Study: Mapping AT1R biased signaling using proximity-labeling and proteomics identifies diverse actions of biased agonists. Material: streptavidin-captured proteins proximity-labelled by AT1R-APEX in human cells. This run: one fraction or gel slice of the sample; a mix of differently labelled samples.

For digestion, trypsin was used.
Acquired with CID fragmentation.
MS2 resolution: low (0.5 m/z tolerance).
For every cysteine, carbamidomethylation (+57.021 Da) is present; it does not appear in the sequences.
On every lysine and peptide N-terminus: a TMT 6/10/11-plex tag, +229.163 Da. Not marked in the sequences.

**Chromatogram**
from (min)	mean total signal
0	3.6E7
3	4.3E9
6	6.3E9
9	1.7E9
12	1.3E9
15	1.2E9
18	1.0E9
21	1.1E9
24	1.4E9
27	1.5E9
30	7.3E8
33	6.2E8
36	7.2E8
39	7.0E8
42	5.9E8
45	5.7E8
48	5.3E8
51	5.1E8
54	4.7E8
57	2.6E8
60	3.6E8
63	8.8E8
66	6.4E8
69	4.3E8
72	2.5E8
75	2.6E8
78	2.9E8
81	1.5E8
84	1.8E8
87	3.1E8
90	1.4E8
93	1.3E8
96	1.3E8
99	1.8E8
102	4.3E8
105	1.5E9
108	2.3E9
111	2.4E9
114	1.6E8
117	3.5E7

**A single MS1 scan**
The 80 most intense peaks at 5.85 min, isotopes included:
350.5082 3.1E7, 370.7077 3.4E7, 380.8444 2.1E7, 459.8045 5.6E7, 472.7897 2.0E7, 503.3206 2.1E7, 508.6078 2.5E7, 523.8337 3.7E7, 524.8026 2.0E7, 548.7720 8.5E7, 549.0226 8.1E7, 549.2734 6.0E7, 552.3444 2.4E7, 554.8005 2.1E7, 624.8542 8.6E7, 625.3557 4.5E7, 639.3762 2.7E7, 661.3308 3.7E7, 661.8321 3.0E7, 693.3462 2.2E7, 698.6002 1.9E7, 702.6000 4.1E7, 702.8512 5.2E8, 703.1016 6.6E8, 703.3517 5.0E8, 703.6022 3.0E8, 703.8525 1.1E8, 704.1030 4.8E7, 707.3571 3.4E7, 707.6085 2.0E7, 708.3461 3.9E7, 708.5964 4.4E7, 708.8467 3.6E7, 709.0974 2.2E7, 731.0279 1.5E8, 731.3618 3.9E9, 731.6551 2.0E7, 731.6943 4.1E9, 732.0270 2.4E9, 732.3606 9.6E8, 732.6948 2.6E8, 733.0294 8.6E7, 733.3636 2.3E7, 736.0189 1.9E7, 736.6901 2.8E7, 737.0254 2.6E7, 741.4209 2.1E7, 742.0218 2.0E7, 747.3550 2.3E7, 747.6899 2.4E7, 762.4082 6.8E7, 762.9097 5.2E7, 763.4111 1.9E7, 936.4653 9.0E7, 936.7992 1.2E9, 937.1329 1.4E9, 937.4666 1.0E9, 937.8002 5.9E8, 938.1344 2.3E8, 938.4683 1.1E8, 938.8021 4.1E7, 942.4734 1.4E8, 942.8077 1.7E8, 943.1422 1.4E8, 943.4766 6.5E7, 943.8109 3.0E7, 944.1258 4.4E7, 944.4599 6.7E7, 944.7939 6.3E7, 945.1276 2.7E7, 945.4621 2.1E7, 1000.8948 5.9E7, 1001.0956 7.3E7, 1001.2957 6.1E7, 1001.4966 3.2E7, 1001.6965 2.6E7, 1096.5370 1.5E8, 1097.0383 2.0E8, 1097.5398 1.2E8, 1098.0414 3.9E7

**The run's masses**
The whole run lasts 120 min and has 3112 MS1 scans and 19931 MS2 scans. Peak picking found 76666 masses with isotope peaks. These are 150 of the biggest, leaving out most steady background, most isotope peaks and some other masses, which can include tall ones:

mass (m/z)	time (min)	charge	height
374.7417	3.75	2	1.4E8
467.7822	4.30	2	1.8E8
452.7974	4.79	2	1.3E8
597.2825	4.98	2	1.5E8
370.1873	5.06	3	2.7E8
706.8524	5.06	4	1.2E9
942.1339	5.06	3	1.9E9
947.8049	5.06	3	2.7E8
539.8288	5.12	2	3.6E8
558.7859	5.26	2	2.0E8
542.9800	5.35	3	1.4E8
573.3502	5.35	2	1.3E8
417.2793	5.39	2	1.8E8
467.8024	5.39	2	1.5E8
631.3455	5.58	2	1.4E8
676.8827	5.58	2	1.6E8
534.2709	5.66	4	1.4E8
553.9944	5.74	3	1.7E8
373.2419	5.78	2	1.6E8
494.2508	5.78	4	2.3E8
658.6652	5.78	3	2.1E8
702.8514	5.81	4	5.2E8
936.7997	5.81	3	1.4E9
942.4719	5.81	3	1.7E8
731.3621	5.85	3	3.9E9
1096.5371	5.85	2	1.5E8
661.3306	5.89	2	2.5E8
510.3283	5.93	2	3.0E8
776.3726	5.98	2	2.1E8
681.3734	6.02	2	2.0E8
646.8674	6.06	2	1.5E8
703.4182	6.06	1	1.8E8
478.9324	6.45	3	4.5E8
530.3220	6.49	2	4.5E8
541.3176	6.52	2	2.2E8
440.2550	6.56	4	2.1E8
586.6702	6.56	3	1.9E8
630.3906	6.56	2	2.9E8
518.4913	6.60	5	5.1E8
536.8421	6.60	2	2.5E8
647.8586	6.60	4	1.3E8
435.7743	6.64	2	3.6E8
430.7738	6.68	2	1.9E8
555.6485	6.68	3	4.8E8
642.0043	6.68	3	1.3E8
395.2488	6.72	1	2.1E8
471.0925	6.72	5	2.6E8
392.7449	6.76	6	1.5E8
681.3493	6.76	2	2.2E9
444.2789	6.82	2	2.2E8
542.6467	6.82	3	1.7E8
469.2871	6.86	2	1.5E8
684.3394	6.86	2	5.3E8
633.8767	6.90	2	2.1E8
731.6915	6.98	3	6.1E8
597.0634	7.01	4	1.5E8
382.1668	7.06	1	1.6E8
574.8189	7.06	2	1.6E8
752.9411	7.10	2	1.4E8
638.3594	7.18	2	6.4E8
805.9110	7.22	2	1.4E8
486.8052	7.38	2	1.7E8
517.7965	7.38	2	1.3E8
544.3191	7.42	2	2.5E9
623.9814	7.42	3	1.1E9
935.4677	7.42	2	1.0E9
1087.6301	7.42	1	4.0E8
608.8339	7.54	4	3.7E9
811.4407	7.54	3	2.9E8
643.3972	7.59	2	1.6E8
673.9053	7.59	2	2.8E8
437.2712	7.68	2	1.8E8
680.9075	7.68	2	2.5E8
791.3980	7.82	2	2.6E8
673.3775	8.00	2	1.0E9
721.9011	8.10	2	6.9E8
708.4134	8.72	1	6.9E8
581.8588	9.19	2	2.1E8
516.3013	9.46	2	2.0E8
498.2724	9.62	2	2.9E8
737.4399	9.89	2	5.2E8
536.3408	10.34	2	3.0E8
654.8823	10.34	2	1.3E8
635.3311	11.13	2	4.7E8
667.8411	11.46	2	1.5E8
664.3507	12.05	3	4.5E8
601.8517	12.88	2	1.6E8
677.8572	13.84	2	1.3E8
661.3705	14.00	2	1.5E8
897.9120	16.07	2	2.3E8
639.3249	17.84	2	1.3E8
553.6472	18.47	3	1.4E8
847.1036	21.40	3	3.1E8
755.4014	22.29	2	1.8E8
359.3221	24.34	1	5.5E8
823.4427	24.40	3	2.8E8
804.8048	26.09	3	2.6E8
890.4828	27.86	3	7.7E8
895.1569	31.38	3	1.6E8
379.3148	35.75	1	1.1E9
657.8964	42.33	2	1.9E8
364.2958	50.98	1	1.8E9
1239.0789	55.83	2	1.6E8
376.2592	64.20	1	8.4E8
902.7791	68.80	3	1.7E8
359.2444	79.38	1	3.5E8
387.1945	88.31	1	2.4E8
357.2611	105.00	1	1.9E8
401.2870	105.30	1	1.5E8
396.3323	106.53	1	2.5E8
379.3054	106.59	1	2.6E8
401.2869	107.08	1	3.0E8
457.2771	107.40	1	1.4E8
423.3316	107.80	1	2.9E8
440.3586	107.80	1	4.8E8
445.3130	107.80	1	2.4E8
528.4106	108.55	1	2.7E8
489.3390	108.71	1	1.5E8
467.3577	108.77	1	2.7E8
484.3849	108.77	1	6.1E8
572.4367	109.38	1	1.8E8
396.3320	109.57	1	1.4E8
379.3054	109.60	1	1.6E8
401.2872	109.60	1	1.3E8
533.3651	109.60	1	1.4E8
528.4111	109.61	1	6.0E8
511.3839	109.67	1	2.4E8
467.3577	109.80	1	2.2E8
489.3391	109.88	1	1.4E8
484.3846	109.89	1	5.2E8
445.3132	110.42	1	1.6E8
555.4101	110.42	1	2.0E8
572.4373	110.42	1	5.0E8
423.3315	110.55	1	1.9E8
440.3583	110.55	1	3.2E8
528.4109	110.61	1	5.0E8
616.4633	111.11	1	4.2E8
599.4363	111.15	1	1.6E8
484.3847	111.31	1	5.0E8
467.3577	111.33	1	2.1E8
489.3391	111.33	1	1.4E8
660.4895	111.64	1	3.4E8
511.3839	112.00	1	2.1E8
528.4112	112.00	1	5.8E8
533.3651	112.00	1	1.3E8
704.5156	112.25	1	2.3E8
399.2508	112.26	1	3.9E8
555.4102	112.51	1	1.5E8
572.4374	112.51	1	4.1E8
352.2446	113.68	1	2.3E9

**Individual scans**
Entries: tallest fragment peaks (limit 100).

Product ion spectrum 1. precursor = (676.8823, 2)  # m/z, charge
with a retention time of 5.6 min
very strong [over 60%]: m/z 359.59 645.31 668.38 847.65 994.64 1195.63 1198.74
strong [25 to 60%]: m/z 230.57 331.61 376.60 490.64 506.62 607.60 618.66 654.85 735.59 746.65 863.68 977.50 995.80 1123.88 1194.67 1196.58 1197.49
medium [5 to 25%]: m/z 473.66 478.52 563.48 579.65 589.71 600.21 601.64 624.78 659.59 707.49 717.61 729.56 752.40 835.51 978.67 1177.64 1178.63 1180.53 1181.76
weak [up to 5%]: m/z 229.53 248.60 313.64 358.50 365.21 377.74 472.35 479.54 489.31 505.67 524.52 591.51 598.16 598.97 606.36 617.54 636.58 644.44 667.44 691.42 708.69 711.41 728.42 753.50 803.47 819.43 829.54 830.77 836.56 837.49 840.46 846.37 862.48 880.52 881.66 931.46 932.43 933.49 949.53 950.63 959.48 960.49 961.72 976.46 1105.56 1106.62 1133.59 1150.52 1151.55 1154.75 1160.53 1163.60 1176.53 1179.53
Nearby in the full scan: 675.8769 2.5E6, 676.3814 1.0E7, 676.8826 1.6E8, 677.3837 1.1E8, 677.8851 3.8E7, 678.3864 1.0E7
Top hit: EFTQQNK (99%)
Ions assigned: 331.61 (a1); 358.50 (y1-H2O); 359.59 (b1); 376.60 (y1); 377.74 (y1 isotope); 473.66 (y2-NH3); 478.52 (a2); 490.64 (y2); 506.62 (b2); 579.65 (a3); 589.71 (b3-H2O); 601.64 (y3-NH3); 607.60 (b3); 618.66 (y3); 668.38 (precursor-H2O^2); 717.61 (b4-H2O); 729.56 (y4-NH3); 735.59 (b4); 746.65 (y4); 830.77 (y5-NH3); 847.65 (y5); 863.68 (b5); 977.50 (b6); 994.64 (y6); 995.80 (y6 isotope)

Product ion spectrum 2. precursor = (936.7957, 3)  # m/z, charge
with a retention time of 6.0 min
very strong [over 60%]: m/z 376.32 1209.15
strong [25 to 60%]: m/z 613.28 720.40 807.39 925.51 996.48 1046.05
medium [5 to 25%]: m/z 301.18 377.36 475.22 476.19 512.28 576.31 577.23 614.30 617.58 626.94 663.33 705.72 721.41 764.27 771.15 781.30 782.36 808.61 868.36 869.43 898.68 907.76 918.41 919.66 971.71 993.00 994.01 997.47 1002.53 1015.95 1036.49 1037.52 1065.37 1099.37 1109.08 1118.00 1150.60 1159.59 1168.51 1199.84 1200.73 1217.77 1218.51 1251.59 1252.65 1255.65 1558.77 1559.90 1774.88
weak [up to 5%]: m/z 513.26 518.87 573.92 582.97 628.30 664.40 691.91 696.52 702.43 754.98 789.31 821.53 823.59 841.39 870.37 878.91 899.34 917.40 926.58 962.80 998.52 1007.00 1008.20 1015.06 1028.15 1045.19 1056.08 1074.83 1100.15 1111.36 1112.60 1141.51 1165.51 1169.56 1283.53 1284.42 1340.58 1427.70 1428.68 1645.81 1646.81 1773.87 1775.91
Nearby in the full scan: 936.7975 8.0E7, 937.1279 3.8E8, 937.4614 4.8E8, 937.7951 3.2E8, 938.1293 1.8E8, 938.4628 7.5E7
Top hit: APNTPASGANGDGSMSQTQSGSTVK (99%)
Ions assigned: 301.18 (b1); 376.32 (y1); 377.36 (y1 isotope); 475.22 (y2); 476.19 (y2 isotope); 512.28 (b3); 513.26 (b3 isotope); 518.87 (y8^2); 576.31 (y3); 577.23 (y3 isotope); 613.28 (b4); 614.30 (b4 isotope); 663.33 (y4); 664.40 (y4 isotope); 691.91 (y11^2); 702.43 (y5-H2O); 720.40 (y5); 721.41 (y5 isotope); 781.30 (b6); 782.36 (b6 isotope); 789.31 (y6-H2O); 807.39 (y6); 821.53 (y14^2); 868.36 (b7); 869.43 (b7 isotope); 917.40 (y7-H2O); 918.41 (y7-NH3); 925.51 (b8); 926.58 (b8 isotope); 996.48 (b9); 997.47 (b9 isotope); 1036.49 (y8); 1037.52 (y8 isotope); 1251.59 (y10)

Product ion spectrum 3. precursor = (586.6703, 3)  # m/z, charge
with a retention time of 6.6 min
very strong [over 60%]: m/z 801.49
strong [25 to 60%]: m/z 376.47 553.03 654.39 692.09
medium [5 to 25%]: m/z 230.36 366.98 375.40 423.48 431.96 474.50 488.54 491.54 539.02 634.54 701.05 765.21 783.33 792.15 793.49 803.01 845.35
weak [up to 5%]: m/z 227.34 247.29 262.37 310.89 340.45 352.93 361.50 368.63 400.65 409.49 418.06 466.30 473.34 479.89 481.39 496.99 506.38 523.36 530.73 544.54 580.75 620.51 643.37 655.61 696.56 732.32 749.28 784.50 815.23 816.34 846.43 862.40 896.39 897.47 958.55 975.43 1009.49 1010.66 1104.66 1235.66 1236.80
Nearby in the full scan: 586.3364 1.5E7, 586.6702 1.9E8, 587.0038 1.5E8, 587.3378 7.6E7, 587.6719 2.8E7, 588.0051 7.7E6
Top hit: HRPELIEYDK (99%)
Ions assigned: 366.98 (b1); 375.40 (b4^2); 376.47 (y1); 423.48 (b8^3 or b5-NH3^2); 431.96 (b5^2); 488.54 (b6^2); 491.54 (y2); 506.38 (b2-NH3); 523.36 (b2); 553.03 (b7^2); 620.51 (b3); 634.54 (b8^2); 654.39 (y3); 692.09 (b9^2); 696.56 (y9^2); 732.32 (b4-NH3); 765.21 (y4-H2O); 783.33 (y4); 784.50 (y4 isotope); 862.40 (b5); 896.39 (y5); 897.47 (y5 isotope); 975.43 (b6); 1009.49 (y6); 1010.66 (y6 isotope); 1104.66 (b7); 1235.66 (y8); 1236.80 (y8 isotope)

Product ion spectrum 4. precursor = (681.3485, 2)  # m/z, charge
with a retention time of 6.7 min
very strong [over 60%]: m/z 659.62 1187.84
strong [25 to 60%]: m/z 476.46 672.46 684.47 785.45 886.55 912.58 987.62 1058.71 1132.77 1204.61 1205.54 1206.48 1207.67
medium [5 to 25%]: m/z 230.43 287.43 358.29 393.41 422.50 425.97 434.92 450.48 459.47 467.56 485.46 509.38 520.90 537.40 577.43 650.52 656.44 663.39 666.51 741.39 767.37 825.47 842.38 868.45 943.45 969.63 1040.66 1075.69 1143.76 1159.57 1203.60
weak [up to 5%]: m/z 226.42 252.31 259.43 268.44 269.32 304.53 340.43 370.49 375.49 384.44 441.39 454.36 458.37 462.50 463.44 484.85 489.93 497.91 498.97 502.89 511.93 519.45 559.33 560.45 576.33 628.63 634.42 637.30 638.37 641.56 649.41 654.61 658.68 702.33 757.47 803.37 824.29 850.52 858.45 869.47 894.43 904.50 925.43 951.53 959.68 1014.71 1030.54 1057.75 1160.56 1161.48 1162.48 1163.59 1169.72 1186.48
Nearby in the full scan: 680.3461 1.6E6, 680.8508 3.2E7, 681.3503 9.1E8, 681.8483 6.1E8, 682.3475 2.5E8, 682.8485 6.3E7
Top hit: GYSFTTTAER (99%)
Ions assigned: 259.43 (a1); 287.43 (b1); 358.29 (y3-NH3); 375.49 (y3); 422.50 (a2); 450.48 (b2); 476.46 (y4); 509.38 (a3); 519.45 (b3-H2O); 537.40 (b3); 560.45 (y5-NH3); 577.43 (y5); 656.44 (a4); 666.51 (b4-H2O); 672.46 (precursor-H2O^2); 684.47 (b4); 785.45 (b5); 825.47 (y7); 868.45 (b6-H2O); 869.47 (b6-H2O isotope); 886.55 (b6); 912.58 (y8); 969.63 (b7-H2O); 987.62 (b7); 1040.66 (b8-H2O); 1057.75 (y9-H2O); 1058.71 (b8); 1075.69 (y9); 1169.72 (b9-H2O); 1187.84 (b9)

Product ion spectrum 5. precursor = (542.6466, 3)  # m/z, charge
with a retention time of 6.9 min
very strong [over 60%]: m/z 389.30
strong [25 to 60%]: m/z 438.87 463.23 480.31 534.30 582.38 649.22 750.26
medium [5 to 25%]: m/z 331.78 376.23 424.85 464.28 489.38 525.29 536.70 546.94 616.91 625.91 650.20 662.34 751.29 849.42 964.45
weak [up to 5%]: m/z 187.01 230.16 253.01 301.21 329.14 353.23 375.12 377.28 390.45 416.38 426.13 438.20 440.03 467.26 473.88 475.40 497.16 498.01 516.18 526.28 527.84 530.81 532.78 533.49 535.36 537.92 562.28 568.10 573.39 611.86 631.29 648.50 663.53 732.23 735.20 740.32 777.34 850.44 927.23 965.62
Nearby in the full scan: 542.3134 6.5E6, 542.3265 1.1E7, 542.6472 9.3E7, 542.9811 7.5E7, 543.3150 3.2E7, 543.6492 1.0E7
Top hit: VPVHDVTDASK (99%)
Ions assigned: 329.14 (b1); 331.78 (b4^2); 376.23 (y1); 377.28 (y1 isotope); 389.30 (b5^2); 438.87 (b6^2); 463.23 (y2); 464.28 (y2 isotope); 480.31 (b7-H2O^2); 489.38 (b7^2); 525.29 (b3); 526.28 (b3 isotope); 534.30 (y3); 535.36 (y3 isotope); 536.70 (precursor-H2O^3); 546.94 (b8^2); 573.39 (b9-H2O^2); 582.38 (b9^2); 616.91 (b10-H2O^2); 625.91 (b10^2); 649.22 (y4 or y10^2); 662.34 (b4); 663.53 (b4 isotope); 750.26 (y5); 751.29 (y5 isotope); 777.34 (b5); 849.42 (y6); 850.44 (y6 isotope); 964.45 (y7); 965.62 (y7 isotope)

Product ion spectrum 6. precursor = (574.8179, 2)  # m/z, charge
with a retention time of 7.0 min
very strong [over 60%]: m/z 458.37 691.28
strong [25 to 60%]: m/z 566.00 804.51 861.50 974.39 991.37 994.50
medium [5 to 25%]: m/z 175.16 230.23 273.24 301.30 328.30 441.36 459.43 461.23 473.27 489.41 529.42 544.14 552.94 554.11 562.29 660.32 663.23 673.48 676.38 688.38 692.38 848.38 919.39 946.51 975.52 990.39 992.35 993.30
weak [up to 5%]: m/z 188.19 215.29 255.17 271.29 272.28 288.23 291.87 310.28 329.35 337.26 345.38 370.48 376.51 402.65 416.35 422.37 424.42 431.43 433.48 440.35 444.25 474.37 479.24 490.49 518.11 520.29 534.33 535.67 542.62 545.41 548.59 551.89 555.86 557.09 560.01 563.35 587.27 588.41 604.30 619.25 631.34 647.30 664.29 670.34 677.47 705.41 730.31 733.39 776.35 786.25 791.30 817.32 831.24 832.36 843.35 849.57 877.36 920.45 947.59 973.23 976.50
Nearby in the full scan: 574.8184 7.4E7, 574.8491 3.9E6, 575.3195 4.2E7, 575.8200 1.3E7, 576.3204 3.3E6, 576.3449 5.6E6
Top hit: ACTELGIR (99%)
Ions assigned: 175.16 (y1); 271.29 (y2-NH3); 273.24 (a1); 301.30 (b1); 328.30 (y3-NH3); 345.38 (y3); 441.36 (y4-NH3); 458.37 (y4); 459.43 (y4 isotope); 461.23 (b2); 534.33 (a3); 544.14 (b3-H2O); 562.29 (b3); 563.35 (b3 isotope); 566.00 (precursor-H2O^2); 587.27 (y5); 588.41 (y5 isotope); 673.48 (b4-H2O); 688.38 (y6); 691.28 (b4); 692.38 (b4 isotope); 804.51 (b5); 848.38 (y7); 849.57 (y7 isotope); 861.50 (b6); 974.39 (b7); 975.52 (b7 isotope)

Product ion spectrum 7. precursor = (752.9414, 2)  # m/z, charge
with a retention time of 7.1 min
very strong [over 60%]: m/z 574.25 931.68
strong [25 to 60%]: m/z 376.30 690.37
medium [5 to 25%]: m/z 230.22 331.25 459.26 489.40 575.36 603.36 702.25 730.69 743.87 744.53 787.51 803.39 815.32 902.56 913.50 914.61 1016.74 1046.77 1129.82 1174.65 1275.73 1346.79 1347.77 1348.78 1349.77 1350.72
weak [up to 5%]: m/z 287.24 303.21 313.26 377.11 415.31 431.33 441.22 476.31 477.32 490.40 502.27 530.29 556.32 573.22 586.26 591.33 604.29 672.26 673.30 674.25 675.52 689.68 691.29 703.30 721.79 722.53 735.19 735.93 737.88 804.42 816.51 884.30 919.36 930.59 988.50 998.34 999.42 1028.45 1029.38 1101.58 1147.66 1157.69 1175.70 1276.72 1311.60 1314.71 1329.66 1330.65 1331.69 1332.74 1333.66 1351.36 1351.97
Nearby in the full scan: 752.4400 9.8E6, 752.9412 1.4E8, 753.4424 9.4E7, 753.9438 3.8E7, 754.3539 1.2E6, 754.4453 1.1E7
Top hit: TQDQISNIK (99%)
Ions assigned: 303.21 (a1); 331.25 (b1); 376.30 (y1); 377.11 (y1 isotope); 459.26 (b2); 489.40 (y2); 490.40 (y2 isotope); 556.32 (b3-H2O); 574.25 (b3); 575.36 (b3 isotope); 603.36 (y3); 604.29 (y3 isotope); 690.37 (y4); 691.29 (y4 isotope); 702.25 (b4); 703.30 (b4 isotope); 743.87 (precursor-H2O^2); 787.51 (a5); 803.39 (y5); 804.42 (y5 isotope); 815.32 (b5); 816.51 (b5 isotope); 902.56 (b6); 913.50 (y6-H2O); 914.61 (y6-NH3); 931.68 (y6); 1016.74 (b7); 1046.77 (y7); 1101.58 (a8); 1129.82 (b8); 1157.69 (y8-NH3); 1174.65 (y8); 1175.70 (y8 isotope)

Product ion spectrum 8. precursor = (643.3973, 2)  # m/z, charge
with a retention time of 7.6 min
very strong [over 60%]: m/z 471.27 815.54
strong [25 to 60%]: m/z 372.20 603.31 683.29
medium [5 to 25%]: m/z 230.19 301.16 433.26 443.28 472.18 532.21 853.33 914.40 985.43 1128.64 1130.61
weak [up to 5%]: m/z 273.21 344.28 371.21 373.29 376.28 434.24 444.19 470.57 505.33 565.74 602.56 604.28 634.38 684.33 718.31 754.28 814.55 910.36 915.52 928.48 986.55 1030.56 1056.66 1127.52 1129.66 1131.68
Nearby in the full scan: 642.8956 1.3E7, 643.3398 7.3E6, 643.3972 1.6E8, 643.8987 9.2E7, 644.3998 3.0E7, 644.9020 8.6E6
Top hit: AAVPDAVGK (99%)
Ions assigned: 273.21 (a1); 301.16 (b1); 344.28 (a2); 372.20 (b2); 373.29 (b2 isotope); 376.28 (y1); 433.26 (y2); 434.24 (y2 isotope); 443.28 (a3); 471.27 (b3); 472.18 (b3 isotope); 532.21 (y3); 603.31 (y4); 604.28 (y4 isotope); 634.38 (precursor-H2O^2); 683.29 (b5); 684.33 (b5 isotope); 718.31 (y5); 754.28 (b6); 815.54 (y6); 853.33 (b7); 910.36 (b8); 914.40 (y7); 915.52 (y7 isotope); 985.43 (y8); 986.55 (y8 isotope)

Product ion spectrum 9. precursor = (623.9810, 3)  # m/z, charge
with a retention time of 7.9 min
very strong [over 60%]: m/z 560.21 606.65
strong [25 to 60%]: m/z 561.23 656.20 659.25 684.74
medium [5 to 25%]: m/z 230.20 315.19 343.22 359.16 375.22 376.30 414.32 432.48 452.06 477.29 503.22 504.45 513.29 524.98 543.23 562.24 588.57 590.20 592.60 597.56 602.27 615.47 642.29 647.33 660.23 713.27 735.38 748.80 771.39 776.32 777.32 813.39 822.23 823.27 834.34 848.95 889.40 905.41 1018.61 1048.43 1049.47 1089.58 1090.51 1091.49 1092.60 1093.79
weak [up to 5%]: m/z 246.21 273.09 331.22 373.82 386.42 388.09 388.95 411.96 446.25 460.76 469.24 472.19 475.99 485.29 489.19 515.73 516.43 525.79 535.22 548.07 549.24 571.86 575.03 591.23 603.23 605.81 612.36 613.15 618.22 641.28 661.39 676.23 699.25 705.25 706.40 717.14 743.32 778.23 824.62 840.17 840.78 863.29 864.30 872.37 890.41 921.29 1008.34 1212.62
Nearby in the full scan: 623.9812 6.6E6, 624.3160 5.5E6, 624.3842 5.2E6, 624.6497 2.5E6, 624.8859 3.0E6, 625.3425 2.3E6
Top hit: SATTWSGQYVGGAEAR (99%)
Ions assigned: 246.21 (y2); 375.22 (y3); 388.09 (b2); 446.25 (y4); 489.19 (b3); 503.22 (y5); 524.98 (b8^2); 560.21 (y6); 561.23 (y6 isotope); 590.20 (b4); 591.23 (b4 isotope); 606.65 (b9^2); 642.29 (y7-NH3); 656.20 (b10^2); 659.25 (y7); 660.23 (y7 isotope); 684.74 (b11^2); 713.27 (b12^2); 748.80 (b13^2); 776.32 (b5); 822.23 (y8); 863.29 (b6); 1048.43 (b8)

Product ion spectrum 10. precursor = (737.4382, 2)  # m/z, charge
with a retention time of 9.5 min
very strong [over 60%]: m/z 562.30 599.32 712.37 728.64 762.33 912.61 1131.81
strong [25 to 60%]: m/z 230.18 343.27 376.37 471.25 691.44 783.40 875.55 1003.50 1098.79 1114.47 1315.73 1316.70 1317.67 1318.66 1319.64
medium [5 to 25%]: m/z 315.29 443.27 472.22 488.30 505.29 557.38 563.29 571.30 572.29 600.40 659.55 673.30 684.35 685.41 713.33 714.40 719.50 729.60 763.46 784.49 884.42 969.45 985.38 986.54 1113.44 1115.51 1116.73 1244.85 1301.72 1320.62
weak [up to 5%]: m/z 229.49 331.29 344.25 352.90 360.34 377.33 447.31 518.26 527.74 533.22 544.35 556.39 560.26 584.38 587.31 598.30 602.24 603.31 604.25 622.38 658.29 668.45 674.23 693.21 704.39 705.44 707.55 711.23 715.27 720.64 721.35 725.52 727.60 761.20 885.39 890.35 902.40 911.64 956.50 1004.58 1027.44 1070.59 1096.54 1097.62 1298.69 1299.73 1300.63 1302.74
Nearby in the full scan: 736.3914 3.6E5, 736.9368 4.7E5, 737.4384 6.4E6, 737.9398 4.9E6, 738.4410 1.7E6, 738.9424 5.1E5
Top hit: IQQIAEGEK (99%)
Ions assigned: 315.29 (a1); 343.27 (b1); 376.37 (y1); 377.33 (y1 isotope); 443.27 (a2); 471.25 (b2); 472.22 (b2 isotope); 488.30 (y2-NH3); 505.29 (y2); 544.35 (y3-H2O); 562.30 (y3); 563.29 (y3 isotope); 571.30 (a3); 599.32 (b3); 600.40 (b3 isotope); 673.30 (y4-H2O); 674.23 (y4-H2O isotope); 691.44 (y4); 712.37 (b4); 713.33 (b4 isotope); 728.64 (precursor-H2O^2); 762.33 (y5); 763.46 (y5 isotope); 783.40 (b5); 784.49 (b5 isotope); 875.55 (y6); 912.61 (b6); 969.45 (b7); 986.54 (y7-NH3); 1003.50 (y7); 1004.58 (y7 isotope); 1098.79 (b8); 1114.47 (y8-NH3); 1115.51 (y8-NH3 isotope); 1131.81 (y8)

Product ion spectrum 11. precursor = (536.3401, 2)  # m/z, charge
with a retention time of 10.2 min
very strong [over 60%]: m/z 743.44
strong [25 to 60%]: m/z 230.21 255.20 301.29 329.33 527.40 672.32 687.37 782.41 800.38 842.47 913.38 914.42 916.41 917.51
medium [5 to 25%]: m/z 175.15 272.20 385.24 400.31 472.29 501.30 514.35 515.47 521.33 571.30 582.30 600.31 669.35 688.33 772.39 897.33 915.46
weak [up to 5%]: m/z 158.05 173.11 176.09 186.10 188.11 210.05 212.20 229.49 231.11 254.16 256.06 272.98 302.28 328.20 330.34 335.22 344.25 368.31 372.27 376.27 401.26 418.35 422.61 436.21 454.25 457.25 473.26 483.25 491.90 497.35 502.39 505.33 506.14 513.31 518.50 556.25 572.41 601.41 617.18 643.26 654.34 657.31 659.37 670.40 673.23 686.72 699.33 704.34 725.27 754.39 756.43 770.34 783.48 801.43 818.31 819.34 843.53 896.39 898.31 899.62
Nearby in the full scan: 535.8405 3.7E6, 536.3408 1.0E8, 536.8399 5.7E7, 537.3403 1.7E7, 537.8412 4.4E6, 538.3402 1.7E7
Top hit: VATVSLPR (99%)
Ions assigned: 158.05 (y1-NH3); 175.15 (y1); 272.20 (y2); 301.29 (a1); 329.33 (b1); 385.24 (y3); 400.31 (b2); 401.26 (b2 isotope); 454.25 (y4-H2O); 472.29 (y4); 483.25 (b3-H2O); 501.30 (b3); 502.39 (b3 isotope); 527.40 (precursor-H2O^2); 571.30 (y5); 582.30 (b4-H2O); 600.31 (b4); 601.41 (b4 isotope); 669.35 (b5-H2O); 670.40 (b5-H2O isotope); 672.32 (y6); 673.23 (y6 isotope); 687.37 (b5); 688.33 (b5 isotope); 743.44 (y7); 782.41 (b6-H2O); 783.48 (b6-H2O isotope); 800.38 (b6); 801.43 (b6 isotope)

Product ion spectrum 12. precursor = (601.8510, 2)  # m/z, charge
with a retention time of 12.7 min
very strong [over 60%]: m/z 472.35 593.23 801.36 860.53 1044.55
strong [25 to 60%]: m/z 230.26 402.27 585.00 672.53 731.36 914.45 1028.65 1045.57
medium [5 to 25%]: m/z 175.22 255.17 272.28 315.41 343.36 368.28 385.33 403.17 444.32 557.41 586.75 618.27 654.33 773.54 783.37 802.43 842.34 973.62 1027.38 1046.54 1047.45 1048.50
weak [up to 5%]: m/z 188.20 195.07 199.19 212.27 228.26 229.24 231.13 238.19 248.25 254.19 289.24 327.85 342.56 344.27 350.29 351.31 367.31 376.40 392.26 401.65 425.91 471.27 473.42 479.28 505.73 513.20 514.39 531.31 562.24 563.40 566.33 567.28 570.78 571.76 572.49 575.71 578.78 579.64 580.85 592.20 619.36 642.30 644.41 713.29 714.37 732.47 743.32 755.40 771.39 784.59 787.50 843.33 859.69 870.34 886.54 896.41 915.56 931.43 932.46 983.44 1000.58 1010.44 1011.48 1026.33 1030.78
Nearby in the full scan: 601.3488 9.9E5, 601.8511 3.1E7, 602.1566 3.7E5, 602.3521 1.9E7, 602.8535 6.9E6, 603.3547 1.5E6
Top hit: IEISELNR (99%)
Ions assigned: 175.22 (y1); 272.28 (y2-NH3); 289.24 (y2); 315.41 (a1); 343.36 (b1); 385.33 (y3-NH3); 402.27 (y3); 403.17 (y3 isotope); 444.32 (a2); 472.35 (b2); 473.42 (b2 isotope); 531.31 (y4); 557.41 (a3); 593.23 (precursor-H2O^2); 618.27 (y5); 619.36 (y5 isotope); 644.41 (a4); 654.33 (b4-H2O); 672.53 (b4); 714.37 (y6-NH3); 731.36 (y6); 732.47 (y6 isotope); 773.54 (a5); 783.37 (b5-H2O); 801.36 (b5); 802.43 (b5 isotope); 842.34 (y7-H2O); 843.33 (y7-H2O isotope); 860.53 (y7); 886.54 (a6); 896.41 (b6-H2O); 914.45 (b6); 915.56 (b6 isotope); 1000.58 (a7); 1028.65 (b7)

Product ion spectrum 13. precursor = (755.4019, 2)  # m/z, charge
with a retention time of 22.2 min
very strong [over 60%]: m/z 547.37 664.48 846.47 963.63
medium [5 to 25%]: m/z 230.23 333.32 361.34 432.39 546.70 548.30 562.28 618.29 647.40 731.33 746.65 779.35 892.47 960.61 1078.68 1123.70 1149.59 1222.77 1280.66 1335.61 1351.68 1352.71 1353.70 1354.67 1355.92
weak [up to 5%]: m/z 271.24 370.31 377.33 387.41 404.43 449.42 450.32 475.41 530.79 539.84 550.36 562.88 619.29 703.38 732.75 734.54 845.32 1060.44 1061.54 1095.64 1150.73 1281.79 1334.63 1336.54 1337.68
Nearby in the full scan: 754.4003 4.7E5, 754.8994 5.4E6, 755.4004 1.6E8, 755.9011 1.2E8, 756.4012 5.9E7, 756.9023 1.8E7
Top hit: MADALDNYVIR (99%)
Ions assigned: 333.32 (a1); 361.34 (b1); 387.41 (y3); 404.43 (a2); 432.39 (b2); 547.37 (b3); 548.30 (b3 isotope); 550.36 (y4); 618.29 (b4); 619.29 (b4 isotope); 647.40 (y5-NH3); 664.48 (y5); 731.33 (b5); 746.65 (precursor-H2O^2); 846.47 (b6); 892.47 (y7); 960.61 (b7); 963.63 (y8); 1078.68 (y9); 1123.70 (b8); 1149.59 (y10); 1150.73 (y10 isotope); 1222.77 (b9)

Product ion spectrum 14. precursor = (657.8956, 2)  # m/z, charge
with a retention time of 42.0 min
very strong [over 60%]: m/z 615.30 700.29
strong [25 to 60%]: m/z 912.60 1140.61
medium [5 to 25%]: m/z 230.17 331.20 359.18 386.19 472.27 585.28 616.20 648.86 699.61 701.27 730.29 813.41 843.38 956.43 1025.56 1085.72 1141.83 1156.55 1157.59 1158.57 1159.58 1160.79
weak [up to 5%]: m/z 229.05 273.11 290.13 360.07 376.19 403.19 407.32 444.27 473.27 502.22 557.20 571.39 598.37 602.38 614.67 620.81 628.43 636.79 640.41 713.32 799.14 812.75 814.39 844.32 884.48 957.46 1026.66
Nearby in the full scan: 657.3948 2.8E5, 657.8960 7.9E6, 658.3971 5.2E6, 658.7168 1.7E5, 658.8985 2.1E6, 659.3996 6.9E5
Top hit: EIIDLVLDR (99%)
Ions assigned: 273.11 (y2-NH3); 331.20 (a1); 359.18 (b1); 360.07 (b1 isotope); 386.19 (y3-NH3); 403.19 (y3); 444.27 (a2); 472.27 (b2); 473.27 (b2 isotope); 502.22 (y4); 585.28 (b3); 615.30 (y5); 616.20 (y5 isotope); 648.86 (precursor-H2O^2); 700.29 (b4); 701.27 (b4 isotope); 730.29 (y6); 813.41 (b5); 814.39 (b5 isotope); 843.38 (y7); 844.32 (y7 isotope); 912.60 (b6); 956.43 (y8); 957.46 (y8 isotope); 1025.56 (b7); 1026.66 (b7 isotope); 1140.61 (b8)

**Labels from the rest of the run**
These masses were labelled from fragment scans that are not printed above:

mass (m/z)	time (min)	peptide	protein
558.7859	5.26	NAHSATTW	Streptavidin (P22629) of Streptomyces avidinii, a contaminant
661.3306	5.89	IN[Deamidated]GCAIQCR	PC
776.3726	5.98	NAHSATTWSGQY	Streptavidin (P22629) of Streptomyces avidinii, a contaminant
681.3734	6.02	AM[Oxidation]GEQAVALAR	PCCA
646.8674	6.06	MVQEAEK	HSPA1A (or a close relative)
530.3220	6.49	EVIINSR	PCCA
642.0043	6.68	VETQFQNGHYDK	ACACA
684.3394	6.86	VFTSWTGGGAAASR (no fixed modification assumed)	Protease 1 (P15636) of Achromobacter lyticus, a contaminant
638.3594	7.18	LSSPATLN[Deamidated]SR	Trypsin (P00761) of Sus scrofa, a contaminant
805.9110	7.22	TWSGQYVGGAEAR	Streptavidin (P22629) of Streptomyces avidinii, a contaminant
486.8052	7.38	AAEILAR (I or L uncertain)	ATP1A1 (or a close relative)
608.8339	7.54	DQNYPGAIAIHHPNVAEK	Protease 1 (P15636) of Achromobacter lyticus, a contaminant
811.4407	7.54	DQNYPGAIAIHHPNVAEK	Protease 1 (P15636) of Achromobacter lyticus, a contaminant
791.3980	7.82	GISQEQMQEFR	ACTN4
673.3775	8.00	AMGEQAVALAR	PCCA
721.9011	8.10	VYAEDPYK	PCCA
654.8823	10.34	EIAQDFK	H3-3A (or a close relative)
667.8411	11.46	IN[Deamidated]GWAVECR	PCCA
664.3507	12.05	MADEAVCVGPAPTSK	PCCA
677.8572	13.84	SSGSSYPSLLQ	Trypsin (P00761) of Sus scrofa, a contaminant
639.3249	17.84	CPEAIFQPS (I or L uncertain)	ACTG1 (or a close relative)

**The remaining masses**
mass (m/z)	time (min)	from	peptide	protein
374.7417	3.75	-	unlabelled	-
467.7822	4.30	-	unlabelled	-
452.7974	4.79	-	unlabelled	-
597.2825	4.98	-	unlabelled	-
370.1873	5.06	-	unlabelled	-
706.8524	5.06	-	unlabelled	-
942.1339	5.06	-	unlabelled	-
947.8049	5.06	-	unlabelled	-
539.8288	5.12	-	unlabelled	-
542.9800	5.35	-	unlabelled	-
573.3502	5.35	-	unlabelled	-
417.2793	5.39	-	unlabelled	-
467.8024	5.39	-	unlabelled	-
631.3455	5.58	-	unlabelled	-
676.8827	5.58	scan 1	EFTQQNK	ACACA
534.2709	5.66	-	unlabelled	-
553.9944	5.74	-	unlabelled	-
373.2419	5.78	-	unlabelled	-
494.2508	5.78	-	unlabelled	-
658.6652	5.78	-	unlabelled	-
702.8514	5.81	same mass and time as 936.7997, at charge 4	APNTPASGANGDGSMSQTQSGSTVK	Protease 1 (P15636) of Achromobacter lyticus, a contaminant
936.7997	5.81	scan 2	APNTPASGANGDGSMSQTQSGSTVK	Protease 1 (P15636) of Achromobacter lyticus, a contaminant
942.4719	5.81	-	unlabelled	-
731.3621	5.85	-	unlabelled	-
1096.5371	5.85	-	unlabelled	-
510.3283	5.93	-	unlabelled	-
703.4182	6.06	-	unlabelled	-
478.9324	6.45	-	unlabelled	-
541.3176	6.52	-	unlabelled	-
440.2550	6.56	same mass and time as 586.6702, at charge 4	HRPELIEYDK	ACTN4
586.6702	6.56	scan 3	HRPELIEYDK	ACTN4
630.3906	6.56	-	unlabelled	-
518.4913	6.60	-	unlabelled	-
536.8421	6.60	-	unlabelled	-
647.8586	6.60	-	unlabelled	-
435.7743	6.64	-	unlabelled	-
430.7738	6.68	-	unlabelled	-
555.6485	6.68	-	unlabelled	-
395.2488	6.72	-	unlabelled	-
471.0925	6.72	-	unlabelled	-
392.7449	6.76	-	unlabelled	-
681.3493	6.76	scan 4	GYSFTTTAER	ACTG1 (or a close relative)
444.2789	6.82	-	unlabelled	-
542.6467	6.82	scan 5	VPVHDVTDASK	FLNA
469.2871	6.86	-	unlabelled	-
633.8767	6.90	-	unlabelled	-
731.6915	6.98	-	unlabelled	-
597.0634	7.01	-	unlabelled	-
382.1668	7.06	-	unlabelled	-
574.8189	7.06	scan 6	ACTELGIR	PC
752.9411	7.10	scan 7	TQDQISNIK	LASP1
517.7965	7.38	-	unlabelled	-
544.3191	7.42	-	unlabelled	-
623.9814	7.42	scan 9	SATTWSGQYVGGAEAR	Streptavidin (P22629) of Streptomyces avidinii, a contaminant
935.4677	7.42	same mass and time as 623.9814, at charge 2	SATTWSGQYVGGAEAR	Streptavidin (P22629) of Streptomyces avidinii, a contaminant
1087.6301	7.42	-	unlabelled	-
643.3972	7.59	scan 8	AAVPDAVGK	ATP1A1 (or a close relative)
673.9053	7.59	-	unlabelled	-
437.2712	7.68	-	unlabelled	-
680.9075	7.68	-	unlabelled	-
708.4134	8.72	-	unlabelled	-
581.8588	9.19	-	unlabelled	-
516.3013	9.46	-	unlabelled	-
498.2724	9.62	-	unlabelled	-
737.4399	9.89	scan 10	IQQIAEGEK	FLOT2
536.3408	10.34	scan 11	VATVSLPR	Trypsin (P00761) of Sus scrofa, a contaminant
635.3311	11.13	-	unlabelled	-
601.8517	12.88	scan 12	IEISELNR	KRT1 (or a close relative), a contaminant
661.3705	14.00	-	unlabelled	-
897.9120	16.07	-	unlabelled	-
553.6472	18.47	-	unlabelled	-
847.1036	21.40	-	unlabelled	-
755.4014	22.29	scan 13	MADALDNYVIR	PCCA
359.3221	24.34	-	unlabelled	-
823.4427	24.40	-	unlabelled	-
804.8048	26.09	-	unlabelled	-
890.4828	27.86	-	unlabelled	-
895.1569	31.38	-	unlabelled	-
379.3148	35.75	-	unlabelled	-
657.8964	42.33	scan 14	EIIDLVLDR	TUBA1B (or a close relative)
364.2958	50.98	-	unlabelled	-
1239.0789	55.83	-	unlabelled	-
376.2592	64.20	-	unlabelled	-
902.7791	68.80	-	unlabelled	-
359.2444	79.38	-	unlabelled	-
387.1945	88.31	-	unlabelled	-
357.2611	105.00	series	probably an ethoxylated polymer, in a series with steps of C2H4O	-
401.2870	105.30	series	probably an ethoxylated polymer, in a series with steps of C2H4O	-
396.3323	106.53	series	probably an ethoxylated polymer, in a series with steps of C2H4O	-
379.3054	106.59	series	probably an ethoxylated polymer, in a series with steps of C2H4O	-
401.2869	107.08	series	probably an ethoxylated polymer, in a series with steps of C2H4O	-
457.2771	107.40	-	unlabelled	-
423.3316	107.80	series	probably an ethoxylated polymer, in a series with steps of C2H4O	-
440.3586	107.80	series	probably an ethoxylated polymer, in a series with steps of C2H4O	-
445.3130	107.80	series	probably an ethoxylated polymer, in a series with steps of C2H4O	-
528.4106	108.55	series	probably an ethoxylated polymer, in a series with steps of C2H4O	-
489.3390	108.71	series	probably an ethoxylated polymer, in a series with steps of C2H4O	-
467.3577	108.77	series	probably an ethoxylated polymer, in a series with steps of C2H4O	-
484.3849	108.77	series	probably an ethoxylated polymer, in a series with steps of C2H4O	-
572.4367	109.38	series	probably an ethoxylated polymer, in a series with steps of C2H4O	-
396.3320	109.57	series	probably an ethoxylated polymer, in a series with steps of C2H4O	-
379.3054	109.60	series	probably an ethoxylated polymer, in a series with steps of C2H4O	-
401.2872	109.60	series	probably an ethoxylated polymer, in a series with steps of C2H4O	-
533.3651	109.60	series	probably an ethoxylated polymer, in a series with steps of C2H4O	-
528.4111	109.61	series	probably an ethoxylated polymer, in a series with steps of C2H4O	-
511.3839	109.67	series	probably an ethoxylated polymer, in a series with steps of C2H4O	-
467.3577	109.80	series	probably an ethoxylated polymer, in a series with steps of C2H4O	-
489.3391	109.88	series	probably an ethoxylated polymer, in a series with steps of C2H4O	-
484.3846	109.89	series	probably an ethoxylated polymer, in a series with steps of C2H4O	-
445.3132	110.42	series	probably an ethoxylated polymer, in a series with steps of C2H4O	-
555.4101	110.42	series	probably an ethoxylated polymer, in a series with steps of C2H4O	-
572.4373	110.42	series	probably an ethoxylated polymer, in a series with steps of C2H4O	-
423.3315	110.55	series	probably an ethoxylated polymer, in a series with steps of C2H4O	-
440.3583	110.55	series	probably an ethoxylated polymer, in a series with steps of C2H4O	-
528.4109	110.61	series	probably an ethoxylated polymer, in a series with steps of C2H4O	-
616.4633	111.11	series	probably an ethoxylated polymer, in a series with steps of C2H4O	-
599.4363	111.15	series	probably an ethoxylated polymer, in a series with steps of C2H4O	-
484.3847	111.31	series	probably an ethoxylated polymer, in a series with steps of C2H4O	-
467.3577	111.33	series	probably an ethoxylated polymer, in a series with steps of C2H4O	-
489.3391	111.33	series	probably an ethoxylated polymer, in a series with steps of C2H4O	-
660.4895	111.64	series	probably an ethoxylated polymer, in a series with steps of C2H4O	-
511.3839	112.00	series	probably an ethoxylated polymer, in a series with steps of C2H4O	-
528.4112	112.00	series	probably an ethoxylated polymer, in a series with steps of C2H4O	-
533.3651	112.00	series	probably an ethoxylated polymer, in a series with steps of C2H4O	-
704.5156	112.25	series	probably an ethoxylated polymer, in a series with steps of C2H4O	-
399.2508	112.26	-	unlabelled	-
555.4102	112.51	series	probably an ethoxylated polymer, in a series with steps of C2H4O	-
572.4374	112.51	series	probably an ethoxylated polymer, in a series with steps of C2H4O	-
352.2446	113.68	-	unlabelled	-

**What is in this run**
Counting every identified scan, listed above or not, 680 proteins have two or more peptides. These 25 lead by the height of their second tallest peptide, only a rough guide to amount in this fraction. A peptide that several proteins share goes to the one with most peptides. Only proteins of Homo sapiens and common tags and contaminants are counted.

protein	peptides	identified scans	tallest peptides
Propionyl-CoA carboxylase alpha chain, mitochondrial (PCCA, P05165)	49	77	1.0E9 6.9E8 4.5E8
Protease 1 (P15636, Achromobacter lyticus), a common contaminant	27	85	1.4E9 5.3E8 2.9E8
Trypsin (P00761, Sus scrofa), a common contaminant	11	54	6.4E8 3.0E8 1.3E8
Alpha-actinin-4 (ACTN4, O43707)	47	104	3.2E8 2.6E8 1.9E8
Streptavidin (P22629, Streptomyces avidinii), a common contaminant	21	120	1.1E9 2.1E8 2.0E8
Sodium/potassium-transporting ATPase subunit alpha-1 (ATP1A1, P05023)	20	84	1.7E8 1.6E8 1.0E8
Pyruvate carboxylase, mitochondrial (PC, P11498)	45	52	2.5E8 1.6E8 1.1E8
Acetyl-CoA carboxylase 1 (ACACA, Q13085)	78	94	1.6E8 1.3E8 5.2E7
Actin, cytoplasmic 2 (ACTG1, P63261)	33	46	2.2E9 1.3E8 1.2E8
Filamin-A (FLNA, P21333)	45	52	1.7E8 1.2E8 9.5E7
Keratin, type II cytoskeletal 1 (KRT1, P04264), a common contaminant	22	28	1.6E8 1.1E8 5.7E7
Insulin receptor substrate 4 (IRS4, O14654)	21	24	1.3E8 8.5E7 5.9E7
Tubulin alpha-1B chain (TUBA1B, P68363) (or a close relative)	14	18	1.9E8 8.1E7 6.8E7
Heat shock 70 kDa protein 1A (HSPA1A, P0DMV8)	14	15	1.5E8 7.3E7 3.6E7
Keratin, type I cytoskeletal 9 (KRT9, P35527), a common contaminant	16	25	1.0E8 6.9E7 3.1E7
Src substrate cortactin (CTTN, Q14247)	3	4	9.7E7 6.5E7 2.8E6
Catenin delta-1 (CTNND1, O60716)	21	21	5.8E7 4.9E7 2.7E7
Ezrin (EZR, P15311)	9	12	1.0E8 4.8E7 4.2E7
Histone H4 (H4C1, P62805)	3	3	1.2E8 4.7E7 3.9E7
L-lactate dehydrogenase A chain (LDHA, P00338)	6	7	7.9E7 4.4E7 7.3E6
Keratin, type I cytoskeletal 10 (KRT10, P13645), a common contaminant	13	16	6.6E7 4.2E7 2.8E7
CD9 antigen (CD9, P21926)	2	2	8.6E7 4.1E7
Actin-binding protein WASF2 (WASF2, Q9Y6W5)	5	5	7.4E7 3.8E7 1.4E7
Afadin (AFDN, P55196)	22	22	5.5E7 3.6E7 3.1E7
Fatty acid synthase (FASN, P49327)	19	19	4.4E7 3.5E7 2.8E7